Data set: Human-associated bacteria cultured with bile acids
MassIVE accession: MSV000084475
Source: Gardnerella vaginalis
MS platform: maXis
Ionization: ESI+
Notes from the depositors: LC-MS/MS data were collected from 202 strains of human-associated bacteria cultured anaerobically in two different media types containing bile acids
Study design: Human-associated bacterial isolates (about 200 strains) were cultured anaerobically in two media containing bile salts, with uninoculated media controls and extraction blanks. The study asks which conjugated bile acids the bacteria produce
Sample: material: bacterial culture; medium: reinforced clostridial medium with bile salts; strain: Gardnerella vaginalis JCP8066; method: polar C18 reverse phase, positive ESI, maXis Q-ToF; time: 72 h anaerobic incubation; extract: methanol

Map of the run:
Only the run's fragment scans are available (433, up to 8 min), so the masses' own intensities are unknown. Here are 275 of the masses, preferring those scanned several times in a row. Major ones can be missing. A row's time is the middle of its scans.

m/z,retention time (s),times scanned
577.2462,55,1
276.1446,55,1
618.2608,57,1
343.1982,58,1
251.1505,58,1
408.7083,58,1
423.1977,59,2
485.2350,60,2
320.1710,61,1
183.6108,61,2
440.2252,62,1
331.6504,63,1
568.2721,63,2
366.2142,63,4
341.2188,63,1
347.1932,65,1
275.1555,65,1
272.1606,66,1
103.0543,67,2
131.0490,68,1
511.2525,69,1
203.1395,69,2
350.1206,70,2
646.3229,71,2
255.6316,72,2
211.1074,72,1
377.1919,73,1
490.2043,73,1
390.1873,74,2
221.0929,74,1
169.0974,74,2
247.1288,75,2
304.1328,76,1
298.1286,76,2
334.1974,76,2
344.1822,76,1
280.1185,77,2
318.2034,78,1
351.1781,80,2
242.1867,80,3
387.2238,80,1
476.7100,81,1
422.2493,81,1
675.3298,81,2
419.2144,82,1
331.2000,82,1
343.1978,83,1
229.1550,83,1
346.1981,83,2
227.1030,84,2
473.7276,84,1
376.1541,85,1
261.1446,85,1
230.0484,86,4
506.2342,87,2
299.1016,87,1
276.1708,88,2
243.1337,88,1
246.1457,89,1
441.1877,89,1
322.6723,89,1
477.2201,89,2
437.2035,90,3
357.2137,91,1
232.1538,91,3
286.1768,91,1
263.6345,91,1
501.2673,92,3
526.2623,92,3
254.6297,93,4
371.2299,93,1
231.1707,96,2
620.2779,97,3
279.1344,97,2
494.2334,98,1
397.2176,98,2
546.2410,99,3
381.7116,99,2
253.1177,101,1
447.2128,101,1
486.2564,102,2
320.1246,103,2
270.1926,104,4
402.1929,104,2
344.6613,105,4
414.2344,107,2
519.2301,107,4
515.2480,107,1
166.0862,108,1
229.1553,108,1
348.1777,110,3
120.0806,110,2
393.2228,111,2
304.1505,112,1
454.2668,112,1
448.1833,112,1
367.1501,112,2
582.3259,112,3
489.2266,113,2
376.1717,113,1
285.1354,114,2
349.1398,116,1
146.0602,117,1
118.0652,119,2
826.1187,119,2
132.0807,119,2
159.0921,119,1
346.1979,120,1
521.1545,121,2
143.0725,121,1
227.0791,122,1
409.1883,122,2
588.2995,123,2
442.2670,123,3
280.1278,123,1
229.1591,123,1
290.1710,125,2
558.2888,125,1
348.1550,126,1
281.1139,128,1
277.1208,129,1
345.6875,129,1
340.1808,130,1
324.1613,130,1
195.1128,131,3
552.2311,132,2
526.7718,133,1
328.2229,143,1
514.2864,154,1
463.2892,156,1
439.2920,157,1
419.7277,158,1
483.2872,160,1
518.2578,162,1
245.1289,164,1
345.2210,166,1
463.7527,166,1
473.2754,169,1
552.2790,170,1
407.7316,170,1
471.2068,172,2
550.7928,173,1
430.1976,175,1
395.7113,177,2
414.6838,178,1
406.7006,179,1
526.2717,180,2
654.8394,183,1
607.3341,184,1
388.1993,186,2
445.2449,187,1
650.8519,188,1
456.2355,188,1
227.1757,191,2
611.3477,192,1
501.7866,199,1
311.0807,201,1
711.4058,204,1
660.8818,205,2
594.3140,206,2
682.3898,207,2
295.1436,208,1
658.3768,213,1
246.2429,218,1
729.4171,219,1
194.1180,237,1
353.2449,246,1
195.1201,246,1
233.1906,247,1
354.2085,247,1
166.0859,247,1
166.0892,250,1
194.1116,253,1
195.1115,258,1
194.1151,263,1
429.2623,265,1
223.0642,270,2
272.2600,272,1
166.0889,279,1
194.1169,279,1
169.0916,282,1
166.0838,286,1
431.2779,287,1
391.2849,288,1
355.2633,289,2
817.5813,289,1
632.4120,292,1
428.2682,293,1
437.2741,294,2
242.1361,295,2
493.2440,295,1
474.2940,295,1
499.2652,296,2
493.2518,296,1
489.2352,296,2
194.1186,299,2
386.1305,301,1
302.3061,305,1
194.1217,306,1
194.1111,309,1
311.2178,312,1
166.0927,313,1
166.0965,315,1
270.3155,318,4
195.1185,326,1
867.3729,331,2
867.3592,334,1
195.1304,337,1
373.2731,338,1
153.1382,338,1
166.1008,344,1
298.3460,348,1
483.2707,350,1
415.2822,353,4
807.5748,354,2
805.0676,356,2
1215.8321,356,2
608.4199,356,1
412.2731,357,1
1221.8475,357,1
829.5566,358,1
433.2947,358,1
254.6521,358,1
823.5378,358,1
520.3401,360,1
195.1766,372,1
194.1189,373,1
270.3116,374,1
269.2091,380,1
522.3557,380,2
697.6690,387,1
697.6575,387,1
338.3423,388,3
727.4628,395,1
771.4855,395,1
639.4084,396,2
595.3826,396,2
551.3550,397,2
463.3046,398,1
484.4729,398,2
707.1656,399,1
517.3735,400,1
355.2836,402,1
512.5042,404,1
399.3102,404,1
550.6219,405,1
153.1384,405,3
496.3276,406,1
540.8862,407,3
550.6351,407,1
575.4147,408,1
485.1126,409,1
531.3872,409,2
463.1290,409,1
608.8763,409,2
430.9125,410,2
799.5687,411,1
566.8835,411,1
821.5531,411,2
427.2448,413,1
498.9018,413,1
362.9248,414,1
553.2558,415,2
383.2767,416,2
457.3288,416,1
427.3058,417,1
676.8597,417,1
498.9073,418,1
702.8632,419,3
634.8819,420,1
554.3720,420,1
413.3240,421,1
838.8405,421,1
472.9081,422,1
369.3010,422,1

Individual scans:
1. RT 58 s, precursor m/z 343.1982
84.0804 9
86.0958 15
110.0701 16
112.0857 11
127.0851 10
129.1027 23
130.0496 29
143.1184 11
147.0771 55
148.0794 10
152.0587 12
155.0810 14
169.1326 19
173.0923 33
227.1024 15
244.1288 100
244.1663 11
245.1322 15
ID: Fragment formulas: 244.1288 C10H18N3O4+, 173.0923 C7H13N2O3+, 169.1326 C9H17N2O+, 147.0771 C5H11N2O3+, 130.0496 C5H8NO3+, 129.1027 C6H13N2O+. [M+H]+ of C15H26N4O5; a weak lead is Val-Pro-Gln, CC(C)C(N)C(=O)N1CCCC1C(=O)NC(CCC(N)=O)C(=O)O or something close to it. (p = 0.51)

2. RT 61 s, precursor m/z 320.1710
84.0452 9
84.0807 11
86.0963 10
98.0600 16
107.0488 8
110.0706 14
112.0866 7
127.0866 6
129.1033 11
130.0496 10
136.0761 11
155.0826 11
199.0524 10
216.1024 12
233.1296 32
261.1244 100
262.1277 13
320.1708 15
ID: Assigned ions: 261.1244 C14H17N2O3+, 233.1296 C13H17N2O2+, 98.0600 C5H8NO+. [M+H]+ of C15H21N5O3; a weak lead is N=C(N)NCCCC1NC(=O)C(Cc2ccc(O)cc2)NC1=O or something close to it. (p = 0.61)

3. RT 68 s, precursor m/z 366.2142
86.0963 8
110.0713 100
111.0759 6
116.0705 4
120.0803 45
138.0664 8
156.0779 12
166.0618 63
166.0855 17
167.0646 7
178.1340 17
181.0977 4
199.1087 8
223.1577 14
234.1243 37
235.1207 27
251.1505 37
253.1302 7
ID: Assigned ions: 166.0618 C7H8N3O2+, 120.0803 C8H10N+, 110.0713 C5H8N3+. Likely formula C17H27N5O4 ([M+H]+, ion C17H28N5O4+). (p = 0.99).
Chance of each structure for C17H27N5O4 [M+H]+:
- CC(C)CC(N)C(=O)NC(Cc1cnc[nH]1)C(=O)N1CCCC1C(=O)O 0.47
- CCC(C)C(N)C(=O)NC(Cc1cnc[nH]1)C(=O)N1CCCC1C(=O)O 0.11
- other 0.42

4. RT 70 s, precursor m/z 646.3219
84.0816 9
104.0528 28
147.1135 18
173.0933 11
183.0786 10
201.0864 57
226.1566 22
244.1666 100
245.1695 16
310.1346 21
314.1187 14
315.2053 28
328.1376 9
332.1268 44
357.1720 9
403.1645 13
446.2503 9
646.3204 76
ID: Fragments: 201.0864 C8H13N2O4+, 147.1135 C6H15N2O2+, 104.0528 C4H10NS+. [M+H]+ of C27H47N7O9S; a weak lead is CSCCC(NC(=O)C(C)NC(=O)C(N)CCC(=O)O)C(=O)NC(C)C(=O)N1CCCC1C(=O)NC(CCCCN)C(=O)O or something close to it. (p = 0.70)

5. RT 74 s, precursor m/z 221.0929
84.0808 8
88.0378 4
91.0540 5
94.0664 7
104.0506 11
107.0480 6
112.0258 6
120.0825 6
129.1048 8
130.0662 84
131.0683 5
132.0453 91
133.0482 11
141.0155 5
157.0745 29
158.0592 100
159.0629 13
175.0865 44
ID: [M+H]+ of C11H12N2O3; best candidate, uncertain: Oxindolylalanine, NC(CC1C(=O)Nc2ccccc21)C(=O)O. This scan alone may not settle the call. (p = 0.51).
Chance of each structure for C11H12N2O3 [M+H]+:
- Oxindolylalanine, NC(CC1C(=O)Nc2ccccc21)C(=O)O 0.51
- other 0.49

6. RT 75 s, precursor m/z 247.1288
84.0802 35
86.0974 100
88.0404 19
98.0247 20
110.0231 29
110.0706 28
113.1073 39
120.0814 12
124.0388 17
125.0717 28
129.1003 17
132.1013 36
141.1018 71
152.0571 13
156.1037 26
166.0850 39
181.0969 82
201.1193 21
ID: [M+H]+ of C10H18N2O5; a weak lead is aspartylleucine, CC(C)CC(NC(=O)C(N)CC(=O)O)C(=O)O or something close to it. (p = 0.57)

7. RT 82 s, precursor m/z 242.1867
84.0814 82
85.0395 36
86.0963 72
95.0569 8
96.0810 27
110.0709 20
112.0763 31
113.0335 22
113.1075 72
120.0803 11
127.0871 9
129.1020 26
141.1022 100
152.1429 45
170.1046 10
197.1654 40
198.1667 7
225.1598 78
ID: Assigned product ions: 225.1598 C12H21N2O2+, 141.1022 C7H13N2O+, 84.0814 C5H10N+. Likely formula C12H23N3O2 ([M+H]+, ion C12H24N3O2+). (p = 0.85). Likely class: Carboxylic acids and derivatives.
Chance of each structure for C12H23N3O2 [M+H]+:
- 3-(4-aminobutyl)-6-(2-methylpropyl)piperazine-2,5-dione, CC(C)CC1NC(=O)C(CCCCN)NC1=O 0.27
- 3-(4-aminobutyl)-6-[(2S)-butan-2-yl]piperazine-2,5-dione, CCC(C)C1NC(=O)C(CCCCN)NC1=O (in silico) 0.08
- other 0.65

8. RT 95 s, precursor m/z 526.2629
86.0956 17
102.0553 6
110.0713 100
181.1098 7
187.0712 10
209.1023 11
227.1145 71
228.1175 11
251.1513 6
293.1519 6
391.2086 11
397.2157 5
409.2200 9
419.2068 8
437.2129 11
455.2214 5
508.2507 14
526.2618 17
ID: Fragments: 227.1145 C9H15N4O3+, 110.0713 C5H8N3+. Likely formula C22H35N7O8 ([M+H]+, ion C22H36N7O8+). (p = 0.95).
Chance of each structure for C22H35N7O8 [M+H]+:
- CCC(C)C(NC(=O)CNC(=O)C(N)CCC(=O)O)C(=O)NC(Cc1cnc[nH]1)C(=O)NC(C)C(=O)O (in silico) 0.14
- CC(C)CC(NC(=O)CNC(=O)C(N)CCC(=O)O)C(=O)NC(Cc1cnc[nH]1)C(=O)NC(C)C(=O)O 0.08
- other 0.78

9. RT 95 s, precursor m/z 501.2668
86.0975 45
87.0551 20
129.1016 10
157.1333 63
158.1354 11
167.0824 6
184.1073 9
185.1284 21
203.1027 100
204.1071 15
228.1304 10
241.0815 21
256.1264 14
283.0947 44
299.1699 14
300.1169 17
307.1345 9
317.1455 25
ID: Assigned product ions: 317.1455 C12H21N4O6+, 203.1027 C8H15N2O4+, 157.1333 C8H17N2O+. Likely formula C21H36N6O8 ([M+H]+, ion C21H37N6O8+). (p = 0.95).
Chance of each structure for C21H36N6O8 [M+H]+:
- CC(C)CC(NC(=O)C(C)N)C(=O)NC(CC(N)=O)C(=O)N1CCCC1C(=O)NC(CO)C(=O)O (in silico) 0.07
- CCC(C)C(NC(=O)C(C)N)C(=O)NC(CC(N)=O)C(=O)N1CCCC1C(=O)NC(CO)C(=O)O (in silico) 0.04
- other 0.89

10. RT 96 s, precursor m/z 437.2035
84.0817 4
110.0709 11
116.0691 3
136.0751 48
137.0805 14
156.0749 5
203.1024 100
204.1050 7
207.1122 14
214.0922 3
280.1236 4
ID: Fragments: 207.1122 C11H15N2O2+, 203.1024 C8H15N2O4+, 136.0751 C8H10NO+, 110.0709 C5H8N3+. Likely formula C20H28N4O7 ([M+H]+, ion C20H29N4O7+). (p = 0.95) Likely class: Polypeptides.

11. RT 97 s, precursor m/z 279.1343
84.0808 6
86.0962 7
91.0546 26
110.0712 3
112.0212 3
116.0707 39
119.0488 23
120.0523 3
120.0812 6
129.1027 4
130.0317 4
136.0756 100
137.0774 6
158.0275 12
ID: Assigned product ions: 136.0756 C8H10NO+, 119.0488 C8H7O+, 116.0707 C5H10NO2+, 91.0546 C7H7+. Level 3: C14H18N2O4 | [M+H]+ | tyrosyl-proline or isomer | NC(Cc1ccc(O)cc1)C(=O)N1CCCC1C(=O)O

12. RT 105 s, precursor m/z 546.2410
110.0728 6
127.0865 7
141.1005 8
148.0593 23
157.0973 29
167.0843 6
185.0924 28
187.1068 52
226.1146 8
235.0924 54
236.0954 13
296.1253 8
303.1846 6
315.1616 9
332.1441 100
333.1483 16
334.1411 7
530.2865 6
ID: Fragment formulas: 332.1441 C13H22N3O7+, 235.0924 C8H15N2O6+, 187.1068 C8H15N2O3+, 157.0973 C7H13N2O2+. Likely formula C22H35N5O11 ([M+H]+, ion C22H36N5O11+). (p = 0.92).
Chance of each structure for C22H35N5O11 [M+H]+:
- CC(C)C(NC(=O)C(N)CC(=O)O)C(=O)N1CCCC1C(=O)NC(CO)C(=O)NC(CCC(=O)O)C(=O)O (in silico) 0.22
- other 0.78

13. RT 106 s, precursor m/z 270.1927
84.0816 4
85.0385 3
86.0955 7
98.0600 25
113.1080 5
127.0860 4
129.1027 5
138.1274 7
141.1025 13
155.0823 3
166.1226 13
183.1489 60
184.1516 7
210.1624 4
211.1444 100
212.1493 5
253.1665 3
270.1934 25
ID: Peaks explained: 211.1444 C11H19N2O2+, 183.1489 C10H19N2O+, 166.1226 C10H16NO+, 98.0600 C5H8NO+. Likely formula C12H23N5O2 ([M+H]+, ion C12H24N5O2+). (p = 0.96). Likely class: Carboxylic acids and derivatives.
Chance of each structure for C12H23N5O2 [M+H]+:
- cyclo(L-Leu-Arg), CC(C)CC1NC(=O)C(CCCNC(=N)N)NC1=O 0.44
- CCC(C)C1NC(=O)C(CCCNC(=N)N)NC1=O (in silico) 0.07
- other 0.49

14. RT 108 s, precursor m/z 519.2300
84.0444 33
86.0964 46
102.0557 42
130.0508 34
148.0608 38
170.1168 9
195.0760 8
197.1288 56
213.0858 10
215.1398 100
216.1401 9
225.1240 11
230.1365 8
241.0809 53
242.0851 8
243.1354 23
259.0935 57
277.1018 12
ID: Peaks explained: 259.0935 C10H15N2O6+, 241.0809 C10H13N2O5+, 215.1398 C10H19N2O3+, 197.1288 C10H17N2O2+. Likely formula C21H34N4O11 ([M+H]+, ion C21H35N4O11+). (p = 0.98). Likely class: Polypeptides.
Chance of each structure for C21H34N4O11 [M+H]+:
- CC(C)CC(NC(=O)C(N)CCC(=O)O)C(=O)NC(CCC(=O)O)C(=O)NC(CCC(=O)O)C(=O)O (in silico) 0.15
- other 0.85

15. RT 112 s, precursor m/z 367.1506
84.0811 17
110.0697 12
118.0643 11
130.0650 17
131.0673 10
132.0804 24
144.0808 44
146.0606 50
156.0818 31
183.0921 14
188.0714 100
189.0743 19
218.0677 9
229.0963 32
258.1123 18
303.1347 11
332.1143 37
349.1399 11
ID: Assigned product ions: 332.1143 C17H18NO6+, 229.0963 C13H13N2O2+, 188.0714 C11H10NO2+, 146.0606 C9H8NO+, 144.0808 C10H10N+, 132.0804 C9H10N+. [M+H]+ of C17H22N2O7. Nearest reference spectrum 1-beta-D-Glucopyranosyl-L-tryptophan, NC(Cc1cn(C2OC(CO)C(O)C(O)C2O)c2ccccc12)C(=O)O; the fit is partial, so an isomer is as likely.

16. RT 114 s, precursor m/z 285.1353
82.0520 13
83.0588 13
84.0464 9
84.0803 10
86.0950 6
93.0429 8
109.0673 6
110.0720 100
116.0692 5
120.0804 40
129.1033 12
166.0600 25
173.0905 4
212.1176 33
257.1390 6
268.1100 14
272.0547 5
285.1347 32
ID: Assigned product ions: 212.1176 C13H14N3+, 120.0804 C8H10N+, 110.0720 C5H8N3+. [M+H]+ of C15H16N4O2; a weak lead is CYCLO(-HIS-PHE), O=C1NC(Cc2cnc[nH]2)C(=O)NC1Cc1ccccc1 or something close to it. (p = 0.59)

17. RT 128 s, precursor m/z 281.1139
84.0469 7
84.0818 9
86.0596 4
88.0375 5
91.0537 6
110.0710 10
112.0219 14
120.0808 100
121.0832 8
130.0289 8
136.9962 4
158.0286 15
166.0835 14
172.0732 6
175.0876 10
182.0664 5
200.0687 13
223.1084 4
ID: Fragment formulas: 175.0876 C10H11N2O+, 120.0808 C8H10N+, 91.0537 C7H7+, 86.0596 C4H8NO+. [M+H]+ of C13H16N2O5; a weak lead is Asp-Phe, NC(CC(=O)O)C(=O)NC(Cc1ccccc1)C(=O)O or something close to it. (p = 0.58)

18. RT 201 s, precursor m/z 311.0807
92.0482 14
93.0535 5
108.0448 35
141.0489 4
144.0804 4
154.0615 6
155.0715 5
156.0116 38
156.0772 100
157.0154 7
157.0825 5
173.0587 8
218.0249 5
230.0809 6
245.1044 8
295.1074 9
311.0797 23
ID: Assigned ions: 245.1044 C12H13N4O2+, 156.0772 C6H10N3O2+, 156.0116 C6H6NO2S+, 108.0448 C6H6NO+. Likely Sulfadimethoxine, COc1cc(NS(=O)(=O)c2ccc(N)cc2)nc(OC)n1 (C12H14N4O4S, [M+H]+). (p = 0.77).
Chance of each structure for C12H14N4O4S [M+H]+:
- Sulfadimethoxine, COc1cc(NS(=O)(=O)c2ccc(N)cc2)nc(OC)n1 0.77
- sulphamoprine, COc1cc(OC)nc(NS(=O)(=O)c2ccc(N)cc2)n1 0.09
- Sulfadoxine, COc1ncnc(NS(=O)(=O)c2ccc(N)cc2)c1OC 0.05
- other 0.09

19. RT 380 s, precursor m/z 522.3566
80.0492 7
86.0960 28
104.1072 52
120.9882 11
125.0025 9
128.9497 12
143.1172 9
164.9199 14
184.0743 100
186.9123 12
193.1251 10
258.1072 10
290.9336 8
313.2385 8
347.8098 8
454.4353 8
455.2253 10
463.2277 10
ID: Fragments: 313.2385 C18H33O4+, 184.0743 C5H15NO4P+, 104.1072 C5H14NO+, 86.0960 C5H12N+. Lipid: LPC 18:1 (C26H52NO7P, [M+H]+).

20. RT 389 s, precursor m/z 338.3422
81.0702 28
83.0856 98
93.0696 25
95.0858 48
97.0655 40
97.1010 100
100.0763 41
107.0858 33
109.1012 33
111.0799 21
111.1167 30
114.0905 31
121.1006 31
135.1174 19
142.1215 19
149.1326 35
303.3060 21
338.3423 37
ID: Assigned ions: 97.1010 C7H13+, 83.0856 C6H11+. Likely formula C22H43NO ([M+H]+, ion C22H44NO+). (p = 0.96)

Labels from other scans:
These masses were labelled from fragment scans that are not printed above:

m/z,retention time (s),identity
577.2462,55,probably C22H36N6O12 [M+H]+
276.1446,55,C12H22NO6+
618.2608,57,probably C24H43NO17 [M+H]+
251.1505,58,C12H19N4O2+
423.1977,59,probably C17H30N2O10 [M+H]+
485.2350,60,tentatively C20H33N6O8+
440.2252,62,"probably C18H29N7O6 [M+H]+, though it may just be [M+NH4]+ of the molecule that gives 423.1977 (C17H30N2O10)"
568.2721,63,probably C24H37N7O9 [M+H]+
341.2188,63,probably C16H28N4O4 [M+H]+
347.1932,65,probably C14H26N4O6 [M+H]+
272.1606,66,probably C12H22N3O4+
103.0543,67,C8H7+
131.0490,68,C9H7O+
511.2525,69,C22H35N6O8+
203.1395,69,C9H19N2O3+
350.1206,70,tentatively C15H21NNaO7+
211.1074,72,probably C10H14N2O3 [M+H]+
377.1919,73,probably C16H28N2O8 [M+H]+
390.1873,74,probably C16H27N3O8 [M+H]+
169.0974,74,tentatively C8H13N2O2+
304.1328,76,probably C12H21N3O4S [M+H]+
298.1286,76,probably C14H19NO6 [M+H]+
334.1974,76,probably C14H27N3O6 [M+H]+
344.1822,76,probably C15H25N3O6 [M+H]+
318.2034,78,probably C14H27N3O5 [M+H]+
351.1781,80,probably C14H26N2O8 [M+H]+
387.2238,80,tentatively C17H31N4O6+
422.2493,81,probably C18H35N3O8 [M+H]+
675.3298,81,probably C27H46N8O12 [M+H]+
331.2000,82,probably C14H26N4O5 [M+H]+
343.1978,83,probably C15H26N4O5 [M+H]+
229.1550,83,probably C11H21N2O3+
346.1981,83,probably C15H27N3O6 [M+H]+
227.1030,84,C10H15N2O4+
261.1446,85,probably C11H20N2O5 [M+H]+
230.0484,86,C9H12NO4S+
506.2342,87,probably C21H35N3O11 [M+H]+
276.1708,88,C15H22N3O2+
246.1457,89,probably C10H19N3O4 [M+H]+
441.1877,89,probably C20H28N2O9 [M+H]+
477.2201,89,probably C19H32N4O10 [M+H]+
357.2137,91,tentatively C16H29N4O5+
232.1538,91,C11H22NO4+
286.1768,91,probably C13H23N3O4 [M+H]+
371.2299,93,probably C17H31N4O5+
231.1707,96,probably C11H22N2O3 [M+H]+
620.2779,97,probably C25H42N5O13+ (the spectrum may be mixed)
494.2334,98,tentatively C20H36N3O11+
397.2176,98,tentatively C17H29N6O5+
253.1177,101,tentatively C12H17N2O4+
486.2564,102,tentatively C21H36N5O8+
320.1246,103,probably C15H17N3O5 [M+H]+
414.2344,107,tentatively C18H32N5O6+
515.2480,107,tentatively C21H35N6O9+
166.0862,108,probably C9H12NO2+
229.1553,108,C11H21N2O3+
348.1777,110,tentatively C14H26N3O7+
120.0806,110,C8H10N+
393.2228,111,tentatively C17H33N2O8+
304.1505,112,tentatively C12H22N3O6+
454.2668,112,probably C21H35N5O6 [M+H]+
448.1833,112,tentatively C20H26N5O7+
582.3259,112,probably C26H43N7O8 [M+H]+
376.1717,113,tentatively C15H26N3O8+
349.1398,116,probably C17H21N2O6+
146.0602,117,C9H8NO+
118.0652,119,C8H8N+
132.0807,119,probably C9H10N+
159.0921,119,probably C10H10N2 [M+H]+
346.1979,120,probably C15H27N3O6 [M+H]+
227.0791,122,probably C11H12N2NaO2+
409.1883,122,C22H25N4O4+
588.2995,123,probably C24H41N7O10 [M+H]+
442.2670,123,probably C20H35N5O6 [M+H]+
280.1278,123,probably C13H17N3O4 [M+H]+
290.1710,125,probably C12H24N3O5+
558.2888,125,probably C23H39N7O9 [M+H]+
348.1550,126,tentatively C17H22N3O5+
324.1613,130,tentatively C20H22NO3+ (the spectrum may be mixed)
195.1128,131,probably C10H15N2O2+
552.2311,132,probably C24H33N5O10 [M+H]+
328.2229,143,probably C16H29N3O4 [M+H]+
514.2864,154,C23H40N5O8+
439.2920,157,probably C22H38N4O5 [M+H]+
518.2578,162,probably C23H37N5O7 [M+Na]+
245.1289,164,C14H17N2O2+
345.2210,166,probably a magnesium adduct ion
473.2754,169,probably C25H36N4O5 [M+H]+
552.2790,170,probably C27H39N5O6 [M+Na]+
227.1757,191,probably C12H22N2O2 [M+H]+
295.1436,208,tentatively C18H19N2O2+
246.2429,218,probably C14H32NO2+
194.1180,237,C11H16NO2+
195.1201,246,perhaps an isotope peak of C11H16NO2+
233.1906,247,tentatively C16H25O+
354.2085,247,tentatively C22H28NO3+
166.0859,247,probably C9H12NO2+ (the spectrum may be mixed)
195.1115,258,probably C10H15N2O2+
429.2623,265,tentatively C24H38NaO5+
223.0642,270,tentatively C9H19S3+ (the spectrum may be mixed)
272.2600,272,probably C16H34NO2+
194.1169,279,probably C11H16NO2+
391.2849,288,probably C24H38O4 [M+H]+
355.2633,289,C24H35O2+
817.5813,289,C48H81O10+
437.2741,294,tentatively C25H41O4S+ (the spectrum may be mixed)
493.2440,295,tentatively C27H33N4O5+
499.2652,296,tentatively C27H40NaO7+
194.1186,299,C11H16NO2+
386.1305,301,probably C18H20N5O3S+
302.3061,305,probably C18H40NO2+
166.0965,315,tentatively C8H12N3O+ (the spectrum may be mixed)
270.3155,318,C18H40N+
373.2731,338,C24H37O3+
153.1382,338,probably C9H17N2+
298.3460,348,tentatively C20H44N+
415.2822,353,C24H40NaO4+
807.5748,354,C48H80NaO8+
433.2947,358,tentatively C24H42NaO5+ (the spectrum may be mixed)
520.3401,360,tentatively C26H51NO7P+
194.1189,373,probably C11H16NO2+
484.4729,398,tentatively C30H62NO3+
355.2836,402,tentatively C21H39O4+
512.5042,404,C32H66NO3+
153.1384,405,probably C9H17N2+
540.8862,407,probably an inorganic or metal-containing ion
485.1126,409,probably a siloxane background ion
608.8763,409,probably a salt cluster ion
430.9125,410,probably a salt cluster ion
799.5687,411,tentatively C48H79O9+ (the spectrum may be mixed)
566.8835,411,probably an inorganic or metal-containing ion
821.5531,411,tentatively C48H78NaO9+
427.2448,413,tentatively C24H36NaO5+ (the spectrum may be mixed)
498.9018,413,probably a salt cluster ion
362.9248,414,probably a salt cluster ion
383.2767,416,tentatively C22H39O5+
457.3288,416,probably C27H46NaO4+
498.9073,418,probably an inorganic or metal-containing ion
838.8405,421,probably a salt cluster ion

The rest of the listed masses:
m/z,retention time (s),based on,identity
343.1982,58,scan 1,"tentatively Val-Pro-Gln or an isomer, C15H26N4O5 [M+H]+"
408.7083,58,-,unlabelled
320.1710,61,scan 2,"tentatively N=C(N)NCCCC1NC(=O)C(Cc2ccc(O)cc2)NC1=O or an isomer, C15H21N5O3 [M+H]+"
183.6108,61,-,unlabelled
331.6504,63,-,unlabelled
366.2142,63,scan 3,probably C17H27N5O4 [M+H]+
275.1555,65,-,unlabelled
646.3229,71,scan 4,"tentatively CSCCC(NC(=O)C(C)NC(=O)C(N)CCC(=O)O)C(=O)NC(C)C(=O)N1CCCC1C(=O)NC(CCCCN)C(=O)O or an isomer, C27H47N7O9S [M+H]+"
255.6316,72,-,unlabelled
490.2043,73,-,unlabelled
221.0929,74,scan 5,"tentatively Oxindolylalanine, C11H12N2O3 [M+H]+"
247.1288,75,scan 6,"tentatively aspartylleucine or an isomer, C10H18N2O5 [M+H]+"
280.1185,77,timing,probably [M+H-H2O]+ of the molecule that gives 298.1286 (C14H19NO6)
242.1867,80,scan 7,probably C12H23N3O2 [M+H]+
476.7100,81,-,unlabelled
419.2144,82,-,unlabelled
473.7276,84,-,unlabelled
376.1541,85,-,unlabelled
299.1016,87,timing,probably [M+K]+ of the molecule that gives 261.1446 (C11H20N2O5)
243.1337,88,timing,probably [M+H-H2O]+ of the molecule that gives 261.1446 (C11H20N2O5)
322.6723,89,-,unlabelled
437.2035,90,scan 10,probably C20H28N4O7 [M+H]+
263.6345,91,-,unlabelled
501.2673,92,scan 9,probably C21H36N6O8 [M+H]+
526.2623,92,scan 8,probably C22H35N7O8 [M+H]+
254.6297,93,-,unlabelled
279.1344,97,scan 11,"tentatively tyrosyl-proline or an isomer, C14H18N2O4 [M+H]+"
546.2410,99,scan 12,probably C22H35N5O11 [M+H]+
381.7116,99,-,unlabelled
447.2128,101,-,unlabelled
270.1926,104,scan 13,probably C12H23N5O2 [M+H]+
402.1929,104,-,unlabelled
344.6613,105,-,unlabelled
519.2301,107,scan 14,probably C21H34N4O11 [M+H]+
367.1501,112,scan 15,"tentatively 1-beta-D-Glucopyranosyl-L-tryptophan or an isomer, C17H22N2O7 [M+H]+"
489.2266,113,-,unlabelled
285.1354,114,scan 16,"tentatively CYCLO(-HIS-PHE) or an isomer, C15H16N4O2 [M+H]+"
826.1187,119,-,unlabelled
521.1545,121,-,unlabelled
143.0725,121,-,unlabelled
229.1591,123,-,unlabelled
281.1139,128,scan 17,"tentatively Asp-Phe or an isomer, C13H16N2O5 [M+H]+"
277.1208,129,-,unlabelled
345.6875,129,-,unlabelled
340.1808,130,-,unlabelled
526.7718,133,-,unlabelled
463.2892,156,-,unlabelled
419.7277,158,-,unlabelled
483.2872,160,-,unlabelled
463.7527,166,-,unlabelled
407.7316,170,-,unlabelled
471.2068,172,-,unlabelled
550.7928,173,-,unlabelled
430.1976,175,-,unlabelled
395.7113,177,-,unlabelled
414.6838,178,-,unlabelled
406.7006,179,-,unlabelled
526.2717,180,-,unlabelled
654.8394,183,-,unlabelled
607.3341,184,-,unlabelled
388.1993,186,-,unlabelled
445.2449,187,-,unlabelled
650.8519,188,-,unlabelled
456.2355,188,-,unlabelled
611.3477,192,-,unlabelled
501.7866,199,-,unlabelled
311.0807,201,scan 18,"likely Sulfadimethoxine, C12H14N4O4S [M+H]+, often an added standard"
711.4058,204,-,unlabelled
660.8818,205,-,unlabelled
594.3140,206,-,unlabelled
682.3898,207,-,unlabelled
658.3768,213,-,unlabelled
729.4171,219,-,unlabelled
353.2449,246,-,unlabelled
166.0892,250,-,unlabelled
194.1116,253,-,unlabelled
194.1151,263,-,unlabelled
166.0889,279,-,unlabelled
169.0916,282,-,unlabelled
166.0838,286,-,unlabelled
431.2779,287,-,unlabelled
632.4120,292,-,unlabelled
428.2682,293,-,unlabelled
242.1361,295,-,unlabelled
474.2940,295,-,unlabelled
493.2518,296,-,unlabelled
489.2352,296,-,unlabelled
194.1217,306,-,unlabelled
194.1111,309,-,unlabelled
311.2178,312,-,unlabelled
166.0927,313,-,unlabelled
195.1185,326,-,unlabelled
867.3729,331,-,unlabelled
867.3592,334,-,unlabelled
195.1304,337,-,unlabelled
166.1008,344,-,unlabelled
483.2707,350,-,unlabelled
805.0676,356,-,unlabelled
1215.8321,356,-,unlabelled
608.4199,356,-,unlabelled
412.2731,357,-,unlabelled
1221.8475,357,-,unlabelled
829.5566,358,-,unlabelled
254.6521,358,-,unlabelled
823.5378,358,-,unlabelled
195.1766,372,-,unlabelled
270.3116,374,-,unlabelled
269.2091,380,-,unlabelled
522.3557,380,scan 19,"LPC 18:1, C26H52NO7P [M+H]+"
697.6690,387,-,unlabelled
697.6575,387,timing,probably [2M+Na]+ of the molecule that gives 338.3423 (C22H43NO)
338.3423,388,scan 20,probably C22H43NO [M+H]+
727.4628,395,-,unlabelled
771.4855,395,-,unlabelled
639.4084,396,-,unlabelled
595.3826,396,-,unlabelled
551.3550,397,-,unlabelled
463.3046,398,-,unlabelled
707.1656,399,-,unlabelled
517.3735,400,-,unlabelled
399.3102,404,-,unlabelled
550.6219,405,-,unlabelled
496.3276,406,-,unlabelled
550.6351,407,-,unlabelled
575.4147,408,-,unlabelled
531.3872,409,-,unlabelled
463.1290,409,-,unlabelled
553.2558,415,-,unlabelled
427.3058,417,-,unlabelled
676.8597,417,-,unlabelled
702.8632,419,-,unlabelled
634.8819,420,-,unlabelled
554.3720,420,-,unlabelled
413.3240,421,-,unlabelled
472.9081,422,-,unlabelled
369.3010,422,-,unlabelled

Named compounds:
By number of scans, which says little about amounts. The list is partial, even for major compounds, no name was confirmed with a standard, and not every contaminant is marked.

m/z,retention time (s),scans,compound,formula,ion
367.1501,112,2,tentatively 1-beta-D-Glucopyranosyl-L-tryptophan or an isomer,C17H22N2O7,[M+H]+
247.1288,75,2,tentatively aspartylleucine or an isomer,C10H18N2O5,[M+H]+
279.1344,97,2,tentatively tyrosyl-proline or an isomer,C14H18N2O4,[M+H]+
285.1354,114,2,tentatively CYCLO(-HIS-PHE) or an isomer,C15H16N4O2,[M+H]+
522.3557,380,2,LPC 18:1,C26H52NO7P,[M+H]+
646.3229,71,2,tentatively CSCCC(NC(=O)C(C)NC(=O)C(N)CCC(=O)O)C(=O)NC(C)C(=O)N1CCCC1C(=O)NC(CCCCN)C(=O)O or an isomer,C27H47N7O9S,[M+H]+
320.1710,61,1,tentatively N=C(N)NCCCC1NC(=O)C(Cc2ccc(O)cc2)NC1=O or an isomer,C15H21N5O3,[M+H]+
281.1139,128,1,tentatively Asp-Phe or an isomer,C13H16N2O5,[M+H]+
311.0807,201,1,"likely Sulfadimethoxine, often an added standard",C12H14N4O4S,[M+H]+
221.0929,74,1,tentatively Oxindolylalanine,C11H12N2O3,[M+H]+
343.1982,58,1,tentatively Val-Pro-Gln or an isomer,C15H26N4O5,[M+H]+